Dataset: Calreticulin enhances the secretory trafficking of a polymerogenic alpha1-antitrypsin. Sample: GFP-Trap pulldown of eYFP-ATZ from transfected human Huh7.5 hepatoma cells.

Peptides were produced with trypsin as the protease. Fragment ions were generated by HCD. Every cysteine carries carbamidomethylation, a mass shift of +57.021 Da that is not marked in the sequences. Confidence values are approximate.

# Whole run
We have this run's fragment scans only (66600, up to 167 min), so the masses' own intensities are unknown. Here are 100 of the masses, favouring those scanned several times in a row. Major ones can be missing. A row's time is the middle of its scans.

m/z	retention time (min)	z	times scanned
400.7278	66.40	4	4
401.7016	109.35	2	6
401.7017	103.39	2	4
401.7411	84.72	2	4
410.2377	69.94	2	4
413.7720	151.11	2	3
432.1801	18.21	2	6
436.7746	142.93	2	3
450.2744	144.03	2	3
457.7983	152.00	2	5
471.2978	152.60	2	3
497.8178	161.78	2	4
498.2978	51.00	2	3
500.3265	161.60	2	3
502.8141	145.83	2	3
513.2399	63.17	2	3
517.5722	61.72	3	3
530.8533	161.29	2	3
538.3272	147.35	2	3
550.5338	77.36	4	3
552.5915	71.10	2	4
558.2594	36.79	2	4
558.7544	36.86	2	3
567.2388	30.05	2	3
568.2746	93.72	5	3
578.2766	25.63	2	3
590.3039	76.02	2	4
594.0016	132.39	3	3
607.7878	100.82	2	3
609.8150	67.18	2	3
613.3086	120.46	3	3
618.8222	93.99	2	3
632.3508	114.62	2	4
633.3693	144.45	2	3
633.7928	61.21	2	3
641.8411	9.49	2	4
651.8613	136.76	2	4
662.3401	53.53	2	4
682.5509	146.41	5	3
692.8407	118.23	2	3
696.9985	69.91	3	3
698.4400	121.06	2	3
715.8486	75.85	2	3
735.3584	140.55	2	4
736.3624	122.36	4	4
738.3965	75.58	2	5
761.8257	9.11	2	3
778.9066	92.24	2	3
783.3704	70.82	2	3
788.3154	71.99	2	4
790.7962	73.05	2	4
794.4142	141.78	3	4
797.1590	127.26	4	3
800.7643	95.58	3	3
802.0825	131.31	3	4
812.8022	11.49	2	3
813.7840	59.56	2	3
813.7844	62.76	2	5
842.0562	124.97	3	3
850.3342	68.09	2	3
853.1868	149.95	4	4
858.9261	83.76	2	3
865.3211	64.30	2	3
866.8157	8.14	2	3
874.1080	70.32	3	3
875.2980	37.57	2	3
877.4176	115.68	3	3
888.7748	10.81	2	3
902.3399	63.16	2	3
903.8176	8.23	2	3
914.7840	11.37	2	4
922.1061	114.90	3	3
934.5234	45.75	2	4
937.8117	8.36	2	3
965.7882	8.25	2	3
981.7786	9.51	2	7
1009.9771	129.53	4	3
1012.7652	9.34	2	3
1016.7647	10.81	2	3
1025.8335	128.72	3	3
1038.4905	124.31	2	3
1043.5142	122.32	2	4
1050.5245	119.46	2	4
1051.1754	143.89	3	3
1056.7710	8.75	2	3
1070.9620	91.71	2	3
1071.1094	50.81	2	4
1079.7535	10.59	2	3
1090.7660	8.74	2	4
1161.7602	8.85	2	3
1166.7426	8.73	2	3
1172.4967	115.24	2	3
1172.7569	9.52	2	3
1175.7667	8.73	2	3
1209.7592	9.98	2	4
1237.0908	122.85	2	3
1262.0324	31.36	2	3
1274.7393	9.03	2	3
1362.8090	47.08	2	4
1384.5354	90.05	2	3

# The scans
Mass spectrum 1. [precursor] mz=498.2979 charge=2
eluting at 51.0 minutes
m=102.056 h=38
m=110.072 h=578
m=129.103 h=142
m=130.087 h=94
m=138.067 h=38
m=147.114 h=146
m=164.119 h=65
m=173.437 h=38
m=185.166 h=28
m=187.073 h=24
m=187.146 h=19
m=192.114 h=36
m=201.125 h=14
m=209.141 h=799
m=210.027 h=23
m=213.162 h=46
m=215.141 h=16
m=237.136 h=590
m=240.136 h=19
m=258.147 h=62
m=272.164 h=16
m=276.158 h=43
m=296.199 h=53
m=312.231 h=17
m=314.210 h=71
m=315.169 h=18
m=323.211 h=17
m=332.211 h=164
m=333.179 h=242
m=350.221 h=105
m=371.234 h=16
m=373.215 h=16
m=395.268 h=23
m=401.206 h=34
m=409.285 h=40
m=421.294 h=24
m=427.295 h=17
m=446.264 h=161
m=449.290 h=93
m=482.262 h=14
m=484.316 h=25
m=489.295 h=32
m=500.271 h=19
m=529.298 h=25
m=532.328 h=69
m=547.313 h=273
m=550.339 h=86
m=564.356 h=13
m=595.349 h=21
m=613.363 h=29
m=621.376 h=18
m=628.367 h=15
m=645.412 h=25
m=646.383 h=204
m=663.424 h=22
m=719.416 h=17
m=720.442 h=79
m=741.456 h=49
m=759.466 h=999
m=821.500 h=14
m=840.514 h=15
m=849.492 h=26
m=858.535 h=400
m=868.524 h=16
Leading candidate: HVLVTLGEK
Chance of being right: 99%
Not ruled out: none
Assignments: 102.056 [immonium E] | 110.072 [immonium H] | 129.103 [y1-H2O] | 130.087 [y1-NH3] | 147.114 [y1] | 185.166 [internal VL-CO] | 187.073 [internal GE] | 187.146 [internal TL-CO] | 201.125 [internal VT] | 209.141 [a2] | 213.162 [internal VL] | 215.141 [internal TL] | 237.136 [b2] | 258.147 [y2-H2O] | 272.164 [internal TLG] | 276.158 [y2] | 296.199 [internal LVT-H2O] | 312.231 [internal VLV] | 314.210 [internal LVT] | 315.169 [y3-H2O] | 323.211 [b6-H2O++] | 333.179 [y3] | 350.221 [b3] | 371.234 [y7-H2O++] | 401.206 [internal TLGE] | 421.294 [a4] | 427.295 [internal LVTL] | 446.264 [y4] | 449.290 [b4] | 489.295 [precursor-H2O++] | 529.298 [y5-H2O] | 532.328 [b5-H2O] | 547.313 [y5] | 550.339 [b5] | 628.367 [y6-H2O] | 645.412 [b6-H2O] | 646.383 [y6] | 663.424 [b6] | 720.442 [b7] | 741.456 [y7-H2O] | 759.466 [y7] | 821.500 [a8] | 849.492 [b8] | 858.535 [y8]

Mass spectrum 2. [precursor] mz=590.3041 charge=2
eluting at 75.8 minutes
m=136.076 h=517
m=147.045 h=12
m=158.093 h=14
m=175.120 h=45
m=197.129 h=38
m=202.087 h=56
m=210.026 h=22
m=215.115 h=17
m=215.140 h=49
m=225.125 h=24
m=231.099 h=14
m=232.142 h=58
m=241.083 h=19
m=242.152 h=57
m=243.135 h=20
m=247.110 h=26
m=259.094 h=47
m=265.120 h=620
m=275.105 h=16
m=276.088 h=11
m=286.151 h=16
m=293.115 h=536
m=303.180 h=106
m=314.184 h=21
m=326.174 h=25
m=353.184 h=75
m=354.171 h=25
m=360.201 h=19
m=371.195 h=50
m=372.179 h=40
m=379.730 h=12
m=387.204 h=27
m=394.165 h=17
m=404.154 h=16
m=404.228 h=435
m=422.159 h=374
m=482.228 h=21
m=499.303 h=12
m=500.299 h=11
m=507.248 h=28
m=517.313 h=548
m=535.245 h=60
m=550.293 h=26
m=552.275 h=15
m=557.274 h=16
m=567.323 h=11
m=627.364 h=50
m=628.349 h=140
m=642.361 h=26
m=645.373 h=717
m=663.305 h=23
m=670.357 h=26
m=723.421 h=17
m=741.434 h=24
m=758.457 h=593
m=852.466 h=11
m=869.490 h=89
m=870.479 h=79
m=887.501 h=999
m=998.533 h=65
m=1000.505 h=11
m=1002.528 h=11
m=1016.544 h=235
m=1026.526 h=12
Leading candidate: YEELQITAGR
Chance of being right: 99%
Not ruled out: none
Assignments: 136.076 [immonium Y] | 158.093 [y1-NH3] | 175.120 [y1] | 197.129 [internal IT-H2O] | 215.115 [y2-NH3] | 215.140 [internal IT] | 225.125 [internal EL-H2O] | 231.099 [internal EE-CO] | 232.142 [y2] | 241.083 [internal EE-H2O] | 242.152 [internal LQ] | 243.135 [internal EL] | 259.094 [internal EE] | 265.120 [a2] | 275.105 [b2-H2O] | 286.151 [y3-NH3] | 293.115 [b2] | 303.180 [y3] | 314.184 [y6-H2O++] | 353.184 [internal ELQ-H2O] | 354.171 [internal EEL-H2O] | 371.195 [internal ELQ] | 372.179 [internal EEL] | 379.730 [y7++] | 387.204 [y4-NH3] | 394.165 [a3] | 404.228 [y4] | 422.159 [b3] | 499.303 [y5-H2O] | 507.248 [a4] | 517.313 [y5] | 535.245 [b4] | 627.364 [y6-H2O] | 628.349 [y6-NH3] | 645.373 [y6] | 663.305 [b5] | 741.434 [y7-NH3] | 758.457 [y7] | 869.490 [y8-H2O] | 870.479 [y8-NH3] | 887.501 [y8] | 998.533 [y9-H2O] | 1016.544 [y9]

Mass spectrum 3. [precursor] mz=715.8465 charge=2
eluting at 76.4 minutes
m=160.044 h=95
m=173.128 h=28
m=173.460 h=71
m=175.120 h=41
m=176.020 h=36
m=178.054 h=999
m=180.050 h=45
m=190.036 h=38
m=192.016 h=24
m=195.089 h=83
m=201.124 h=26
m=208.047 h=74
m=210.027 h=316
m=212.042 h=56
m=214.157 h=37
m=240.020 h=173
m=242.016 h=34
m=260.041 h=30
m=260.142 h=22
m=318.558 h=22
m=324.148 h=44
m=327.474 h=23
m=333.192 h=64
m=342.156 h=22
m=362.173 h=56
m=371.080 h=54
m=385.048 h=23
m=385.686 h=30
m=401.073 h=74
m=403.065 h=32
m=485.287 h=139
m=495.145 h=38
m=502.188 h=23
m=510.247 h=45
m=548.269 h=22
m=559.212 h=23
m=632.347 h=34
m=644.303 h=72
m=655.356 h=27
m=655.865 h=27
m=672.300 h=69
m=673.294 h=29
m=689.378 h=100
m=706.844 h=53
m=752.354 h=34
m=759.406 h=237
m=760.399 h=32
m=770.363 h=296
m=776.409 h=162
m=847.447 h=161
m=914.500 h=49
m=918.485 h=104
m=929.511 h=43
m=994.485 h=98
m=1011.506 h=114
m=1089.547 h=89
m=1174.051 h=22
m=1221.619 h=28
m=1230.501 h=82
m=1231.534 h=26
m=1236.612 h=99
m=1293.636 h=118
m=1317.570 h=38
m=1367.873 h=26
Leading candidate: HGFCGIPITDTGR
Chance of being right: 99%
Not ruled out: none
Assignments: 175.120 [y1] | 195.089 [b2] | 324.148 [b3-H2O] | 333.192 [y3] | 342.156 [b3] | 502.188 [b4] | 559.212 [b5] | 644.303 [a6] | 672.300 [b6] | 706.844 [precursor-H2O++] | 759.406 [y7] | 929.511 [y9] | 1089.547 [y10] | 1236.612 [y11] | 1293.636 [y12]

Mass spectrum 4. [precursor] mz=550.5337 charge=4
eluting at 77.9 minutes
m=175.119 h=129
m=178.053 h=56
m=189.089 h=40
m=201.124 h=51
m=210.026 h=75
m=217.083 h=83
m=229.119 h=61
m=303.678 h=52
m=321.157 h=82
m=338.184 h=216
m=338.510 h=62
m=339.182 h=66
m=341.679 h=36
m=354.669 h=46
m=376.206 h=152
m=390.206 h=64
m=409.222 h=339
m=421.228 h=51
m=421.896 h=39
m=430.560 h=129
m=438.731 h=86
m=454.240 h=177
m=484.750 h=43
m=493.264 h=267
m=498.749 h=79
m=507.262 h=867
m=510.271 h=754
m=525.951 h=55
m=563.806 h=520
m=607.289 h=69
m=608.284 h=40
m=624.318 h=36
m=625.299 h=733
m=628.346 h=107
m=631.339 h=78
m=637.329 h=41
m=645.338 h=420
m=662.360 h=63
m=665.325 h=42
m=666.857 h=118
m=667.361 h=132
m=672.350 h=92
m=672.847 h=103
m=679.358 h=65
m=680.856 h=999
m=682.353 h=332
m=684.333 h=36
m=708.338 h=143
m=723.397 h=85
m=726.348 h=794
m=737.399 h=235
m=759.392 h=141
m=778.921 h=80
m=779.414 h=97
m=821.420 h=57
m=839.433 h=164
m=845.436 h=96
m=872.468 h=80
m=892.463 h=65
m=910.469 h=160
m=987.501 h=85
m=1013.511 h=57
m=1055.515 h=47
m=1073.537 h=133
Leading candidate: KRHEMPPHIYAITDTAYR
Chance of being right: 99%
Not ruled out: none
Assignments: 175.119 [y1] | 189.089 [internal TD-CO] | 217.083 [internal TD] | 321.157 [y2-NH3] | 338.184 [y2] | 338.510 [b8+++] | 341.679 [b5++] | 354.669 [y6-H2O++] | 376.206 [b9+++] | 390.206 [b6++] | 409.222 [y3] | 430.560 [b10+++] | 438.731 [b7++] | 454.240 [b11+++] | 498.749 [b8-NH3++] | 507.262 [b8++] | 510.271 [y4] | 563.806 [b9++] | 607.289 [y5-H2O] | 625.299 [y5] | 645.338 [b10++] | 665.325 [b5-NH3] | 679.358 [internal PPHIYA] | 680.856 [b11++] | 682.353 [b5] | 708.338 [y6-H2O] | 726.348 [y6] | 737.399 [b12++] | 759.392 [y13++] | 778.921 [b13-H2O++] | 821.420 [y7-H2O] | 839.433 [y7] | 845.436 [b14++] | 892.463 [y8-H2O] | 910.469 [y8] | 1013.511 [b8] | 1055.515 [y9-H2O] | 1073.537 [y9]

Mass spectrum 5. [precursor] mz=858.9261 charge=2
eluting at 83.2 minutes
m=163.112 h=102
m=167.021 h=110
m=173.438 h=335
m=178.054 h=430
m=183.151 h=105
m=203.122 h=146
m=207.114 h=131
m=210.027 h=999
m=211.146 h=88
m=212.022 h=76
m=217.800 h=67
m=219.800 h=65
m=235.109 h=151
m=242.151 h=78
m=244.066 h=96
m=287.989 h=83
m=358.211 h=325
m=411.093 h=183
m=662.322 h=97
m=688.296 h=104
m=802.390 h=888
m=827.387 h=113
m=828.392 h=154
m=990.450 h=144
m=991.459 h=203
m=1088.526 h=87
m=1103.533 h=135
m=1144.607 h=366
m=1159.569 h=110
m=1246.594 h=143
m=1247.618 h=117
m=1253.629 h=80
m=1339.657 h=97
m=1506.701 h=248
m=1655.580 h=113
Leading candidate: LPPYSAGDGAELSTPGGK
Chance of being right: 90%
Not ruled out: none
Assignments: 183.151 [a2] | 211.146 [b2] | 358.211 [y4] | 802.390 [y17++] | 1088.526 [y12] | 1159.569 [y13] | 1246.594 [y14] | 1506.701 [y16]

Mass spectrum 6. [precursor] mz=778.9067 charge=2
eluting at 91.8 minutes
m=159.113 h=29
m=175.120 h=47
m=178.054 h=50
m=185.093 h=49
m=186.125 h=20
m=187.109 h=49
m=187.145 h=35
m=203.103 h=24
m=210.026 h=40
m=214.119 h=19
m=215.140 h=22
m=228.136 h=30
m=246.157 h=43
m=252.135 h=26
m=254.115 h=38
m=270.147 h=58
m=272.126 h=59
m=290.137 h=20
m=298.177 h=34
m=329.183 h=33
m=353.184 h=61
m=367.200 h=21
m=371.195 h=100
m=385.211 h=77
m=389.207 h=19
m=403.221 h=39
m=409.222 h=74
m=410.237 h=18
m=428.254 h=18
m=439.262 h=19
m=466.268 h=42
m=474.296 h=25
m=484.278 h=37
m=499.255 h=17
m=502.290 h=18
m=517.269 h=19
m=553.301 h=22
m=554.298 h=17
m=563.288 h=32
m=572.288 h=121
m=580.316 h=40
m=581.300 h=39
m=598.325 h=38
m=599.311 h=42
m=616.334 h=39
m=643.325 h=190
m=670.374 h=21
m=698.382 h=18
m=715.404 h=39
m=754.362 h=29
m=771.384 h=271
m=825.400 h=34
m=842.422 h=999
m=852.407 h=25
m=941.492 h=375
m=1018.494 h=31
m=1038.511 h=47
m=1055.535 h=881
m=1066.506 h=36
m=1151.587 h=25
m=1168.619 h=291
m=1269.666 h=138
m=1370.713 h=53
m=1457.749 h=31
Leading candidate: VSTTLNVAQAYYAR
Chance of being right: 99%
Not ruled out: none
Assignments: 159.113 [a2] | 175.120 [y1] | 185.093 [internal TT-H2O] | 186.125 [internal NV-CO] | 187.109 [b2] | 187.145 [internal TL-CO] | 203.103 [internal TT] | 214.119 [internal NV] | 215.140 [internal TL] | 228.136 [internal LN] | 246.157 [y2] | 270.147 [b3-H2O] | 272.126 [internal STT-H2O] | 290.137 [internal STT] | 329.183 [internal TLN] | 371.195 [b4-H2O] | 389.207 [b4] | 403.221 [internal STTL] | 409.222 [y3] | 428.254 [internal TLNV] | 474.296 [a5] | 484.278 [b5-H2O] | 502.290 [b5] | 572.288 [y4] | 598.325 [b6-H2O] | 599.311 [b6-NH3] | 616.334 [b6] | 643.325 [y5] | 698.382 [b7-NH3] | 715.404 [b7] | 754.362 [y6-NH3] | 771.384 [y6] | 825.400 [y7-NH3] | 842.422 [y7] | 941.492 [y8] | 1038.511 [y9-NH3] | 1055.535 [y9] | 1151.587 [y10-NH3] | 1168.619 [y10] | 1269.666 [y11] | 1370.713 [y12] | 1457.749 [y13]

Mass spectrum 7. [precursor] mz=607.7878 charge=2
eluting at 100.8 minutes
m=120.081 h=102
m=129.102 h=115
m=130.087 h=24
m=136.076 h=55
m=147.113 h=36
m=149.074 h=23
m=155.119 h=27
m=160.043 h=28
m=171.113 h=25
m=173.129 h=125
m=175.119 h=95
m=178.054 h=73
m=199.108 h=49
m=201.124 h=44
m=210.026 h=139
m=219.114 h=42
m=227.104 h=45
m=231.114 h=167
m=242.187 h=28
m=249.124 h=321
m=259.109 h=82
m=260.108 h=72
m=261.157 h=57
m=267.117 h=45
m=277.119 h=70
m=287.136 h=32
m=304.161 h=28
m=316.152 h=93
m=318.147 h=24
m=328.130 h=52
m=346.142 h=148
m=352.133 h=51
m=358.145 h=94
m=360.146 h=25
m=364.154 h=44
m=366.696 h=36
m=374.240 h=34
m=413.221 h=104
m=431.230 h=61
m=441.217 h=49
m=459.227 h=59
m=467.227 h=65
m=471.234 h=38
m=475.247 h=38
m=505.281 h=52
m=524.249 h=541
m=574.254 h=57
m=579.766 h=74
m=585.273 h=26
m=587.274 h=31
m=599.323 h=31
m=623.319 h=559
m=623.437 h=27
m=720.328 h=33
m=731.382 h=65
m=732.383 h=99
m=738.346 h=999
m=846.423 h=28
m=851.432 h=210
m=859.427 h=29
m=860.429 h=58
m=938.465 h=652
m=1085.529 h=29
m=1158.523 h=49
Leading candidate: EFSIDVGYER
Chance of being right: 99%
Not ruled out: none
Assignments: 120.081 [immonium F] | 136.076 [immonium Y] | 173.129 [internal SI-CO] | 175.119 [y1] | 201.124 [internal SI] | 249.124 [a2] | 259.109 [b2-H2O] | 277.119 [b2] | 287.136 [y2-NH3] | 304.161 [y2] | 316.152 [internal SID] | 346.142 [b3-H2O] | 364.154 [b3] | 459.227 [b4-H2O] | 467.227 [y3] | 524.249 [y4] | 574.254 [b5-H2O] | 623.319 [y5] | 720.328 [y6-H2O] | 738.346 [y6] | 851.432 [y7] | 938.465 [y8] | 1085.529 [y9]

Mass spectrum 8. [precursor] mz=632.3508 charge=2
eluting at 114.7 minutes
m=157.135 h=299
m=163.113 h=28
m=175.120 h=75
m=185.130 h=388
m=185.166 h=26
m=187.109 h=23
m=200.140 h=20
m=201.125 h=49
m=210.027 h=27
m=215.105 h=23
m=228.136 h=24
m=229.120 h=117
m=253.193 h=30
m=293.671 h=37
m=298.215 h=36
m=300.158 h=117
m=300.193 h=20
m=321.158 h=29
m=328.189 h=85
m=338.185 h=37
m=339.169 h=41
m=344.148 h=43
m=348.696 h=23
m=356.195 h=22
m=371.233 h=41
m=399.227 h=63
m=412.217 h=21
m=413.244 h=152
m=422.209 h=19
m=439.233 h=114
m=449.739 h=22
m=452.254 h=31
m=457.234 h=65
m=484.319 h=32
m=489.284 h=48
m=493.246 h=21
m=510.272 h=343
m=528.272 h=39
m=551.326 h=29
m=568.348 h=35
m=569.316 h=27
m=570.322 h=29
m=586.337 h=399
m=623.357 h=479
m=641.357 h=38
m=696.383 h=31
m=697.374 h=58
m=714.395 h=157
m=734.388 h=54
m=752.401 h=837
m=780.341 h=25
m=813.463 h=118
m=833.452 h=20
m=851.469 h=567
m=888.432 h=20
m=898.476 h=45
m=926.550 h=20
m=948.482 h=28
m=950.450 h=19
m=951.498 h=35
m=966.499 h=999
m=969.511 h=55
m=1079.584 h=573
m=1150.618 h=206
Leading candidate: LALDVEIATYR
Chance of being right: 99%
Not ruled out: none
Assignments: 157.135 [a2] | 175.120 [y1] | 185.130 [b2] | 187.109 [internal DV-CO] | 201.125 [internal LD-CO] | 215.105 [internal DV] | 229.120 [internal LD] | 298.215 [b3] | 300.158 [internal ALD] | 321.158 [y2-NH3] | 328.189 [internal LDV] | 338.185 [y2] | 344.148 [internal DVE] | 399.227 [internal ALDV] | 413.244 [b4] | 422.209 [y3-NH3] | 439.233 [y3] | 457.234 [internal LDVE] | 493.246 [y4-NH3] | 510.272 [y4] | 623.357 [y5] | 641.357 [b6] | 734.388 [y6-H2O] | 752.401 [y6] | 833.452 [y7-H2O] | 851.469 [y7] | 948.482 [y8-H2O] | 966.499 [y8] | 1079.584 [y9] | 1150.618 [y10]

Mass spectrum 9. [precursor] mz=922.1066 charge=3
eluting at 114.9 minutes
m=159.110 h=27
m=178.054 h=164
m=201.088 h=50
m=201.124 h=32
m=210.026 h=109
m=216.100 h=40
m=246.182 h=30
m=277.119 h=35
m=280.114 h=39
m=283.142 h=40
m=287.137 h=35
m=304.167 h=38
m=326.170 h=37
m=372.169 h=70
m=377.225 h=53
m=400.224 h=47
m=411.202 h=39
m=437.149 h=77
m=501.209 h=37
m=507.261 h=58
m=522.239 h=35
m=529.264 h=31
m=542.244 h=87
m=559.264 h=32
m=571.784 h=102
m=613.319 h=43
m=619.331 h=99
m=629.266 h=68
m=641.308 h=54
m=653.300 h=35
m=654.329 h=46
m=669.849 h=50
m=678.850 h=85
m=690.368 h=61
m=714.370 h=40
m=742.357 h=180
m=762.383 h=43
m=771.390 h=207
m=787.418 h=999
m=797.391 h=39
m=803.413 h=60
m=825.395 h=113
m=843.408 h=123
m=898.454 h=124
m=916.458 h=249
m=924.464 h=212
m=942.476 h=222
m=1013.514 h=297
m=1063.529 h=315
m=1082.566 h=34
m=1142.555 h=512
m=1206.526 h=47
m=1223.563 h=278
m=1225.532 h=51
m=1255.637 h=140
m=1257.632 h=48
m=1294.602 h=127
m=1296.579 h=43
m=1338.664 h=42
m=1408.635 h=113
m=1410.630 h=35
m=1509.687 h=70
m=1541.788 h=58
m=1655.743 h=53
Leading candidate: AYHEQLTVAEITNACFEPANQMVK
Chance of being right: 99%
Not ruled out: none
Assignments: 201.088 [internal AE] | 201.124 [internal TV] | 216.100 [internal TN] | 246.182 [y2] | 277.119 [internal FE] | 283.142 [internal PAN] | 287.137 [internal TNA] | 372.169 [b3] | 377.225 [y3] | 400.224 [internal ITNA] | 411.202 [internal PANQ] | 437.149 [internal CFE] | 501.209 [b4] | 507.261 [b9++] | 542.244 [internal PANQM] | 571.784 [b10++] | 619.331 [y5] | 629.266 [b5] | 641.308 [internal PANQMV] | 669.849 [b12-H2O++] | 678.850 [b12++] | 690.368 [y6] | 742.357 [b6] | 762.383 [b14-H2O++] | 771.390 [b14++] | 787.418 [y7] | 825.395 [b7-H2O] | 843.408 [b7] | 898.454 [y8-H2O] | 916.458 [y8] | 924.464 [b8-H2O] | 942.476 [b8] | 1013.514 [b9] | 1063.529 [y9] | 1142.555 [b10] | 1206.526 [y10-NH3] | 1223.563 [y10] | 1255.637 [b11] | 1294.602 [y11] | 1338.664 [b12-H2O] | 1408.635 [y12] | 1509.687 [y13] | 1541.788 [b14]

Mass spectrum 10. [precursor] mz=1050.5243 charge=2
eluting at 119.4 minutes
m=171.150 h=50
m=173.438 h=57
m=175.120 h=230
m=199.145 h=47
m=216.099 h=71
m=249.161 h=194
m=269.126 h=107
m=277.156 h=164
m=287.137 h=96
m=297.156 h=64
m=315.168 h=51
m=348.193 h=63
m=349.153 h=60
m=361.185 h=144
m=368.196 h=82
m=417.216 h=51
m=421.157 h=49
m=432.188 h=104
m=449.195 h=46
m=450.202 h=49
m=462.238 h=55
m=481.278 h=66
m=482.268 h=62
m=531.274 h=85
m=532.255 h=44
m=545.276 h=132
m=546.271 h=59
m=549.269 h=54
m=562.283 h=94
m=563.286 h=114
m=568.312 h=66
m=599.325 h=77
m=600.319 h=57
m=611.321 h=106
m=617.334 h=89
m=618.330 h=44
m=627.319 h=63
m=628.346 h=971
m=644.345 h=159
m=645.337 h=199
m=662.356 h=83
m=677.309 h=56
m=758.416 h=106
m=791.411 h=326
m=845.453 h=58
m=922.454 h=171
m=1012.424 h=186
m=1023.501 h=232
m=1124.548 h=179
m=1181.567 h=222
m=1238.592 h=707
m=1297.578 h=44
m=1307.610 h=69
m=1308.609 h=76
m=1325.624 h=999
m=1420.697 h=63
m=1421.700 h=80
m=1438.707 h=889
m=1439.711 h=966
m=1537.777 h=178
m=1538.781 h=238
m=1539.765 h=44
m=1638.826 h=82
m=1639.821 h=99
Leading candidate: LYANTVLSGGTTMYPGIADR
Chance of being right: 99%
Not ruled out: none
Assignments: 175.120 [y1] | 216.099 [internal NT] | 249.161 [a2] | 269.126 [internal ANT-H2O] | 277.156 [b2] | 287.137 [internal ANT] | 297.156 [internal NTV-H2O] | 315.168 [internal NTV] | 348.193 [b3] | 349.153 [internal YAN] | 361.185 [y3] | 450.202 [internal YANT] | 462.238 [b4] | 545.276 [b5-H2O] | 563.286 [b5] | 611.321 [y6-NH3] | 628.346 [y6] | 644.345 [b6-H2O] | 662.356 [b6] | 758.416 [b7-NH3] | 791.411 [y7] | 845.453 [b8-NH3] | 922.454 [y8] | 1023.501 [y9] | 1124.548 [y10] | 1181.567 [y11] | 1238.592 [y12] | 1307.610 [y13-H2O] | 1308.609 [y13-NH3] | 1325.624 [y13] | 1420.697 [y14-H2O] | 1421.700 [y14-H2O M+1] | 1438.707 [y14] | 1439.711 [y14 M+1] | 1537.777 [y15] | 1538.781 [y15 M+1] | 1638.826 [y16] | 1639.821 [y16 M+1]

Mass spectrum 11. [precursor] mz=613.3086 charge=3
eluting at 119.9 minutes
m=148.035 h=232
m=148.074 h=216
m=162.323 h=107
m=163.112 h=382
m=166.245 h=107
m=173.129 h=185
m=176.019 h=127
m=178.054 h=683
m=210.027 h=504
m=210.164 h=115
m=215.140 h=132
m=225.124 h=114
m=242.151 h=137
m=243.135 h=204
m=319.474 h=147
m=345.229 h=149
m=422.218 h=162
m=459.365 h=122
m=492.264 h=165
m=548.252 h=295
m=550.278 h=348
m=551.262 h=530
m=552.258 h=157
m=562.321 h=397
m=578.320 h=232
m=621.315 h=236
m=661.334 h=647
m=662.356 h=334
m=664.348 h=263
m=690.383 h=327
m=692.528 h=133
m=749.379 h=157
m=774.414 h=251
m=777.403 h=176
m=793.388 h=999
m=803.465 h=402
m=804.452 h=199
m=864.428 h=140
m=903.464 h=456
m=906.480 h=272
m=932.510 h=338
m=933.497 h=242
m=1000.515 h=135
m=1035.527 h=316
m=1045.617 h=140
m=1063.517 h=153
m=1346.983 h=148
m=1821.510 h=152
Leading candidate: RFDEILEASDGIM[Oxidation]VAR
Chance of being right: 99%
Not ruled out: none
Assignments: 345.229 [y3] | 492.264 [y4] | 548.252 [b4] | 661.334 [b5] | 662.356 [y6] | 774.414 [b6] | 777.403 [y7] | 864.428 [y8] | 903.464 [b7] | 1000.515 [y10-CH4SO]

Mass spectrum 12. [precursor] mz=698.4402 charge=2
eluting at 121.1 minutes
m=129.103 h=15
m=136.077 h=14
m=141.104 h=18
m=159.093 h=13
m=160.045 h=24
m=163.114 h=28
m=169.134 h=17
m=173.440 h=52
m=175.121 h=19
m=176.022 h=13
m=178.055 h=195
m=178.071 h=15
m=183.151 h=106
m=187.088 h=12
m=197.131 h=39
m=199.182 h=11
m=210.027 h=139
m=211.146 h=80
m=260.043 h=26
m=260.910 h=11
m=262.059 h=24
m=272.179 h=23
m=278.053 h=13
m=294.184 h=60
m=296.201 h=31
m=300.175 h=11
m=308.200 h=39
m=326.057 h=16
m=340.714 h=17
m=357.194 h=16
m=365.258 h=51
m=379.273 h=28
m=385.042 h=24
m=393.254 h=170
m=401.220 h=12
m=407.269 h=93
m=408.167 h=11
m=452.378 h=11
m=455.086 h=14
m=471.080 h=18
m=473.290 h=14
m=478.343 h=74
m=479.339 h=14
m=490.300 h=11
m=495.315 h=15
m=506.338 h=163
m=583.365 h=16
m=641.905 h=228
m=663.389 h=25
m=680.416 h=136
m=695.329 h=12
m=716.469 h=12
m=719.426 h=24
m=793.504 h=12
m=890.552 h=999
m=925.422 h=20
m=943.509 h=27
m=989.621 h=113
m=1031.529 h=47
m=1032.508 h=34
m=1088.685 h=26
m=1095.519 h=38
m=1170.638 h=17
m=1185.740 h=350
Leading candidate: LPPVVPLPPPTLR
Chance of being right: 99%
Not ruled out: none
Assignments: 169.134 [internal PV-CO] | 175.121 [y1] | 183.151 [a2] | 197.131 [internal PV] | 211.146 [b2] | 294.184 [internal PPV] | 296.201 [internal PVV] | 308.200 [b3] | 340.714 [y6++] | 379.273 [a4] | 393.254 [internal PPVV] | 407.269 [b4] | 478.343 [a5] | 495.315 [y9++] | 506.338 [b5] | 583.365 [y5] | 641.905 [y12++] | 663.389 [y6-NH3] | 680.416 [y6] | 716.469 [b7] | 793.504 [y7] | 890.552 [y8] | 989.621 [y9] | 1088.685 [y10] | 1185.740 [y11]

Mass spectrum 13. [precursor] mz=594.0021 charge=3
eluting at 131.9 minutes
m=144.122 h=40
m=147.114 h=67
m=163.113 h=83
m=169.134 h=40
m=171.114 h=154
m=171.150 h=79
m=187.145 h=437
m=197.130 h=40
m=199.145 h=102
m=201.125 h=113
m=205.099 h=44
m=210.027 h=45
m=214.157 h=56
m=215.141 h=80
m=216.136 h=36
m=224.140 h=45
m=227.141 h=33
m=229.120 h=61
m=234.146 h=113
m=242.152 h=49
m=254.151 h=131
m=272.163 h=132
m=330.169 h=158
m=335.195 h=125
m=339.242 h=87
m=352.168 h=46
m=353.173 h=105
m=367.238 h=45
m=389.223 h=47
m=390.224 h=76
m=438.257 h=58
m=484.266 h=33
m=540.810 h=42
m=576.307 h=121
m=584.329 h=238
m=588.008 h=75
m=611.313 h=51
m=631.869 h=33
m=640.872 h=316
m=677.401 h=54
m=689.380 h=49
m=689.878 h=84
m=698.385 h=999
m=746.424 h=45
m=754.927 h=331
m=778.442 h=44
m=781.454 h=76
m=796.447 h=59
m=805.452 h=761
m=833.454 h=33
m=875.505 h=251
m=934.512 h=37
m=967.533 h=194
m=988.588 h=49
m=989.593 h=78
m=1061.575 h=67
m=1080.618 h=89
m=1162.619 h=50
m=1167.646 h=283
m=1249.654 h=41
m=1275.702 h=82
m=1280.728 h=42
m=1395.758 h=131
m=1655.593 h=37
Leading candidate: GITIDISLWK[Trimethyl]FETSK
Chance of being right: 90%
Not ruled out: none
Assignments: 147.114 [y1] | 171.114 [b2] | 187.145 [internal IT-CO] | 197.130 [internal IT-H2O] | 201.125 [internal IS] | 215.141 [internal IT] | 216.136 [y2-H2O] | 229.120 [internal ID] | 234.146 [y2] | 254.151 [b3-H2O] | 272.163 [b3] | 330.169 [internal TID] | 335.195 [y3] | 367.238 [b4-H2O] | 484.266 [y7++] | 540.810 [y8++] | 584.329 [y9++] | 588.008 [precursor-H2O+++] | 611.313 [y5] | 631.869 [y10-H2O++] | 640.872 [y10++] | 689.380 [y11-H2O++] | 689.878 [y11-NH3++] | 698.385 [y11++] | 754.927 [y12++] | 781.454 [y6] | 796.447 [y13-H2O++] | 805.452 [y13++] | 967.533 [y7] | 1080.618 [y8] | 1167.646 [y9] | 1280.728 [y10] | 1395.758 [y11]

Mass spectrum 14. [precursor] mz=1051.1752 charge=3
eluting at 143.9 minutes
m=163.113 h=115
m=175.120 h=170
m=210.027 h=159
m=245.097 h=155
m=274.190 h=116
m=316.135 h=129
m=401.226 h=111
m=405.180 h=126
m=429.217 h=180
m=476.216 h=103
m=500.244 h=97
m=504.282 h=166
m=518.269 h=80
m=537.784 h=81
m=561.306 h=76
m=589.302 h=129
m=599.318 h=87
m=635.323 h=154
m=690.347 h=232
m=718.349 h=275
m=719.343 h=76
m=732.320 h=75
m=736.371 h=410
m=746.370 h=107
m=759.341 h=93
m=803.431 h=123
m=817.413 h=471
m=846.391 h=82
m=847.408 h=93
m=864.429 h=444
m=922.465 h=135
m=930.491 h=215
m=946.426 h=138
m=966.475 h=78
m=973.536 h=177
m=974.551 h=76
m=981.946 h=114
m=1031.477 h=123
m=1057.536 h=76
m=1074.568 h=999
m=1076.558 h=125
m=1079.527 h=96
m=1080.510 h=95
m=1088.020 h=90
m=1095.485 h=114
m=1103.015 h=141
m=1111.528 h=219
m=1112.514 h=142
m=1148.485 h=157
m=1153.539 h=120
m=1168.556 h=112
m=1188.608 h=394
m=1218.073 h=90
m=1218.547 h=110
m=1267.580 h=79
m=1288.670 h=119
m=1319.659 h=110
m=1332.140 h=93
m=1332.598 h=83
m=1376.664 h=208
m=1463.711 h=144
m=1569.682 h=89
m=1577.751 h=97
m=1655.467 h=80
Leading candidate: AFADALEVIPM[Oxidation]ALSENSGMNPIQTMTEVR
Chance of being right: 99%
Not ruled out: none
Assignments: 175.120 [y1] | 245.097 [internal PM[Oxidation]] | 274.190 [y2] | 316.135 [internal PM[Oxidation]A] | 405.180 [b4] | 429.217 [internal IPM[Oxidation]A] | 476.216 [b5] | 504.282 [y4] | 537.784 [y9++] | 561.306 [a6] | 589.302 [b6] | 635.323 [y5] | 690.347 [a7] | 718.349 [b7] | 719.343 [y6-NH3] | 736.371 [y6] | 817.413 [b8] | 847.408 [y7-NH3] | 864.429 [y7] | 930.491 [b9] | 1057.536 [y9-NH3] | 1074.568 [y9] | 1079.527 [y20-CH4SO++] | 1103.015 [y20-NH3++] | 1111.528 [y20++] | 1188.608 [y10] | 1319.659 [y11] | 1376.664 [y12] | 1463.711 [y13] | 1577.751 [y14]

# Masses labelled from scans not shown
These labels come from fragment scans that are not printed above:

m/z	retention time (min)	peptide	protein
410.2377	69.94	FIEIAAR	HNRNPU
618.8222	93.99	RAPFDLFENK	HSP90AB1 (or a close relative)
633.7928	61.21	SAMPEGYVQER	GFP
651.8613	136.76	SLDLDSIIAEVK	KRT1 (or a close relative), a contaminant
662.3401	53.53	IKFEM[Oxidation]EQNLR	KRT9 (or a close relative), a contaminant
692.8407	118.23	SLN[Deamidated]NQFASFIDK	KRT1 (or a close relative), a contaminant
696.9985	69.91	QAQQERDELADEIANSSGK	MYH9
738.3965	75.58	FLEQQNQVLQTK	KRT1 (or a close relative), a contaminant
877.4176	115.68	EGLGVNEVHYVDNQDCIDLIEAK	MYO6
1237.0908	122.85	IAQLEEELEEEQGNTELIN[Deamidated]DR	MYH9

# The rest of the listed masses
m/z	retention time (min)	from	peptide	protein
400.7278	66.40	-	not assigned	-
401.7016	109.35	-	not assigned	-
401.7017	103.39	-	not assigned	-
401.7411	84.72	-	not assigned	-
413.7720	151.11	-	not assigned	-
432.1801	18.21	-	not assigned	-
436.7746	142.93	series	likely an ethoxylated polymer, in a series with steps of C2H4O	-
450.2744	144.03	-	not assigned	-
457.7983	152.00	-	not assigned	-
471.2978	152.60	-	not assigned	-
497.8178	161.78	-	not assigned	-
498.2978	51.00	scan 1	HVLVTLGEK	MYL6
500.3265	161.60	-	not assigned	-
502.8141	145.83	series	likely an ethoxylated polymer, in a series with steps of C2H4O	-
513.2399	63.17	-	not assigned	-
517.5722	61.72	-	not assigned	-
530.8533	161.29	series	likely an ethoxylated polymer, in a series with steps of C2H4O	-
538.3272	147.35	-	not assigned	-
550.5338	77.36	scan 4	KRHEMPPHIYAITDTAYR	MYH9
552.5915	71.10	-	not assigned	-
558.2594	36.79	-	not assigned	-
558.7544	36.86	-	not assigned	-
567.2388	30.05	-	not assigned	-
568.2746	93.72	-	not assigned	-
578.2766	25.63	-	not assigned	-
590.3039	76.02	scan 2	YEELQITAGR	KRT1 (or a close relative), a contaminant
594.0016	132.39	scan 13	GITIDISLWK[Trimethyl]FETSK	EEF1A1 (or a close relative)
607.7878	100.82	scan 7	EFSIDVGYER	ACTR3
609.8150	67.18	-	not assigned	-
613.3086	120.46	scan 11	RFDEILEASDGIM[Oxidation]VAR	PKM
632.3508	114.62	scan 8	LALDVEIATYR	KRT2 (or a close relative), a contaminant
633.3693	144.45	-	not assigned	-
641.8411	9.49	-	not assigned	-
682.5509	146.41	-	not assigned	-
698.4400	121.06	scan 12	LPPVVPLPPPTLR	MYO18A
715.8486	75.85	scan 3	HGFCGIPITDTGR	IMPDH2
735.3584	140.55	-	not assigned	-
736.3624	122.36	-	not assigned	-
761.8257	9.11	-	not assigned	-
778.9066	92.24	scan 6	VSTTLNVAQAYYAR	MYO1B
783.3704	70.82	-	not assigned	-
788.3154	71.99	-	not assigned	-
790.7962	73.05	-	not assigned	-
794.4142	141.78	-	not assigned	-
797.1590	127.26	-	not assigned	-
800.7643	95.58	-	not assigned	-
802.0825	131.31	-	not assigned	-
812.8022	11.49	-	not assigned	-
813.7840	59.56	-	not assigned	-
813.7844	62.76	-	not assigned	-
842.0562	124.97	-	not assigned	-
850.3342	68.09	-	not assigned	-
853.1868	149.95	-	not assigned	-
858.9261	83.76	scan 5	LPPYSAGDGAELSTPGGK	RIOX2
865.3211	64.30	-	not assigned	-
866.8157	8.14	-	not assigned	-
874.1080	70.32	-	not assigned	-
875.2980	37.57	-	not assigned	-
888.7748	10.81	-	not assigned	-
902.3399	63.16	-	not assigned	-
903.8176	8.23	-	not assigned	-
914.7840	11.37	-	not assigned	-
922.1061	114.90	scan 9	AYHEQLTVAEITNACFEPANQMVK	TUBA1C
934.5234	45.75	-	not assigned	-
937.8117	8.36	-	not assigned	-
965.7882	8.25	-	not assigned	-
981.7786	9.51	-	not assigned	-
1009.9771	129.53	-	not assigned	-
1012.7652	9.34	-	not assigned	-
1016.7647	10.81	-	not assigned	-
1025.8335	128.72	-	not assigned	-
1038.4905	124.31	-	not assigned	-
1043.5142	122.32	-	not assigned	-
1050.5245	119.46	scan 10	LYANTVLSGGTTMYPGIADR	ACTG1 (or a close relative)
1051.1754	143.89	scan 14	AFADALEVIPM[Oxidation]ALSENSGMNPIQTMTEVR	CCT5
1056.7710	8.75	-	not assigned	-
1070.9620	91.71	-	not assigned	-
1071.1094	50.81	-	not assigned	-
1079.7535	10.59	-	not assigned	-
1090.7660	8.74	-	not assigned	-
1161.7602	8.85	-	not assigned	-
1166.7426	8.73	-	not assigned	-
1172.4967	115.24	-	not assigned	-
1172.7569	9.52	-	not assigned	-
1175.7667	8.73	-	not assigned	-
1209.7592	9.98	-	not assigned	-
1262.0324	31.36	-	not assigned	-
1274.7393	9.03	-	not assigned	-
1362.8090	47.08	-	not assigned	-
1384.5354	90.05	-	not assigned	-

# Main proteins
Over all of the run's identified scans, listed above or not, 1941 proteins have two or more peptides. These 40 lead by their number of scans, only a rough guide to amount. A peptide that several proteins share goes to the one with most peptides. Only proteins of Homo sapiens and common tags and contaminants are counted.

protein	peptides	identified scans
Myosin-9 (MYH9, P35579)	281	765
Alpha-1-antitrypsin (SERPINA1, P01009)	74	421
Actin, cytoplasmic 2 (ACTG1, P63261)	80	274
Clathrin heavy chain 1 (CLTC, Q00610)	126	235
Myosin-10 (MYH10, P35580)	161	233
Keratin, type II cytoskeletal 1 (KRT1, P04264), a common contaminant	63	225
Fatty acid synthase (FASN, P49327)	109	142
Elongation factor 1-alpha 1 (EEF1A1, P68104) (or a close relative)	36	141
Unconventional myosin-VI (MYO6, Q9UM54)	87	123
Spectrin alpha chain, non-erythrocytic 1 (SPTAN1, Q13813)	108	118
Endoplasmic reticulum chaperone BiP (HSPA5, P11021)	61	116
Green fluorescent protein (GFP, P42212, Aequorea victoria)	29	116
Spectrin beta chain, non-erythrocytic 1 (SPTBN1, Q01082)	113	114
Cytoplasmic dynein 1 heavy chain 1 (DYNC1H1, Q14204)	109	111
Keratin, type I cytoskeletal 9 (KRT9, P35527), a common contaminant	45	111
Unconventional myosin-XVIIIa (MYO18A, Q92614)	88	104
Trypsin (P00761, Sus scrofa), a common contaminant	30	103
Keratin, type I cytoskeletal 10 (KRT10, P13645), a common contaminant	49	98
Tubulin beta chain (TUBB, P07437)	36	95
60 kDa heat shock protein, mitochondrial (HSPD1, P10809)	47	92
Myosin light polypeptide 6 (MYL6, P60660)	23	89
Unconventional myosin-Ib (MYO1B, O43795)	67	85
Myosin regulatory light chain 12B (MYL12B, O14950)	21	82
Unconventional myosin-Id (MYO1D, O94832)	67	80
Villin-1 (VIL1, P09327)	55	80
DNA-dependent protein kinase catalytic subunit (PRKDC, P78527)	78	79
Keratin, type II cytoskeletal 2 epidermal (KRT2, P35908), a common contaminant	45	74
Pyruvate kinase PKM (PKM, P14618)	44	74
Heat shock cognate 71 kDa protein (HSPA8, P11142)	43	74
Elongation factor 2 (EEF2, P13639)	49	73
Heat shock protein HSP 90-beta (HSP90AB1, P08238)	48	70
Endoplasmin (HSP90B1, P14625)	43	69
Talin-1 (TLN1, Q9Y490)	67	68
LIM domain and actin-binding protein 1 (LIMA1, Q9UHB6)	56	66
Tubulin alpha-1B chain (TUBA1B, P68363) (or a close relative)	26	62
Ribosome-binding protein 1 (RRBP1, Q9P2E9)	50	56
Filamin-B (FLNB, O75369)	52	54
Protein transport protein Sec16A (SEC16A, O15027)	52	54
Filamin-A (FLNA, P21333)	48	54
Bifunctional glutamate/proline--tRNA ligase (EPRS1, P07814)	52	53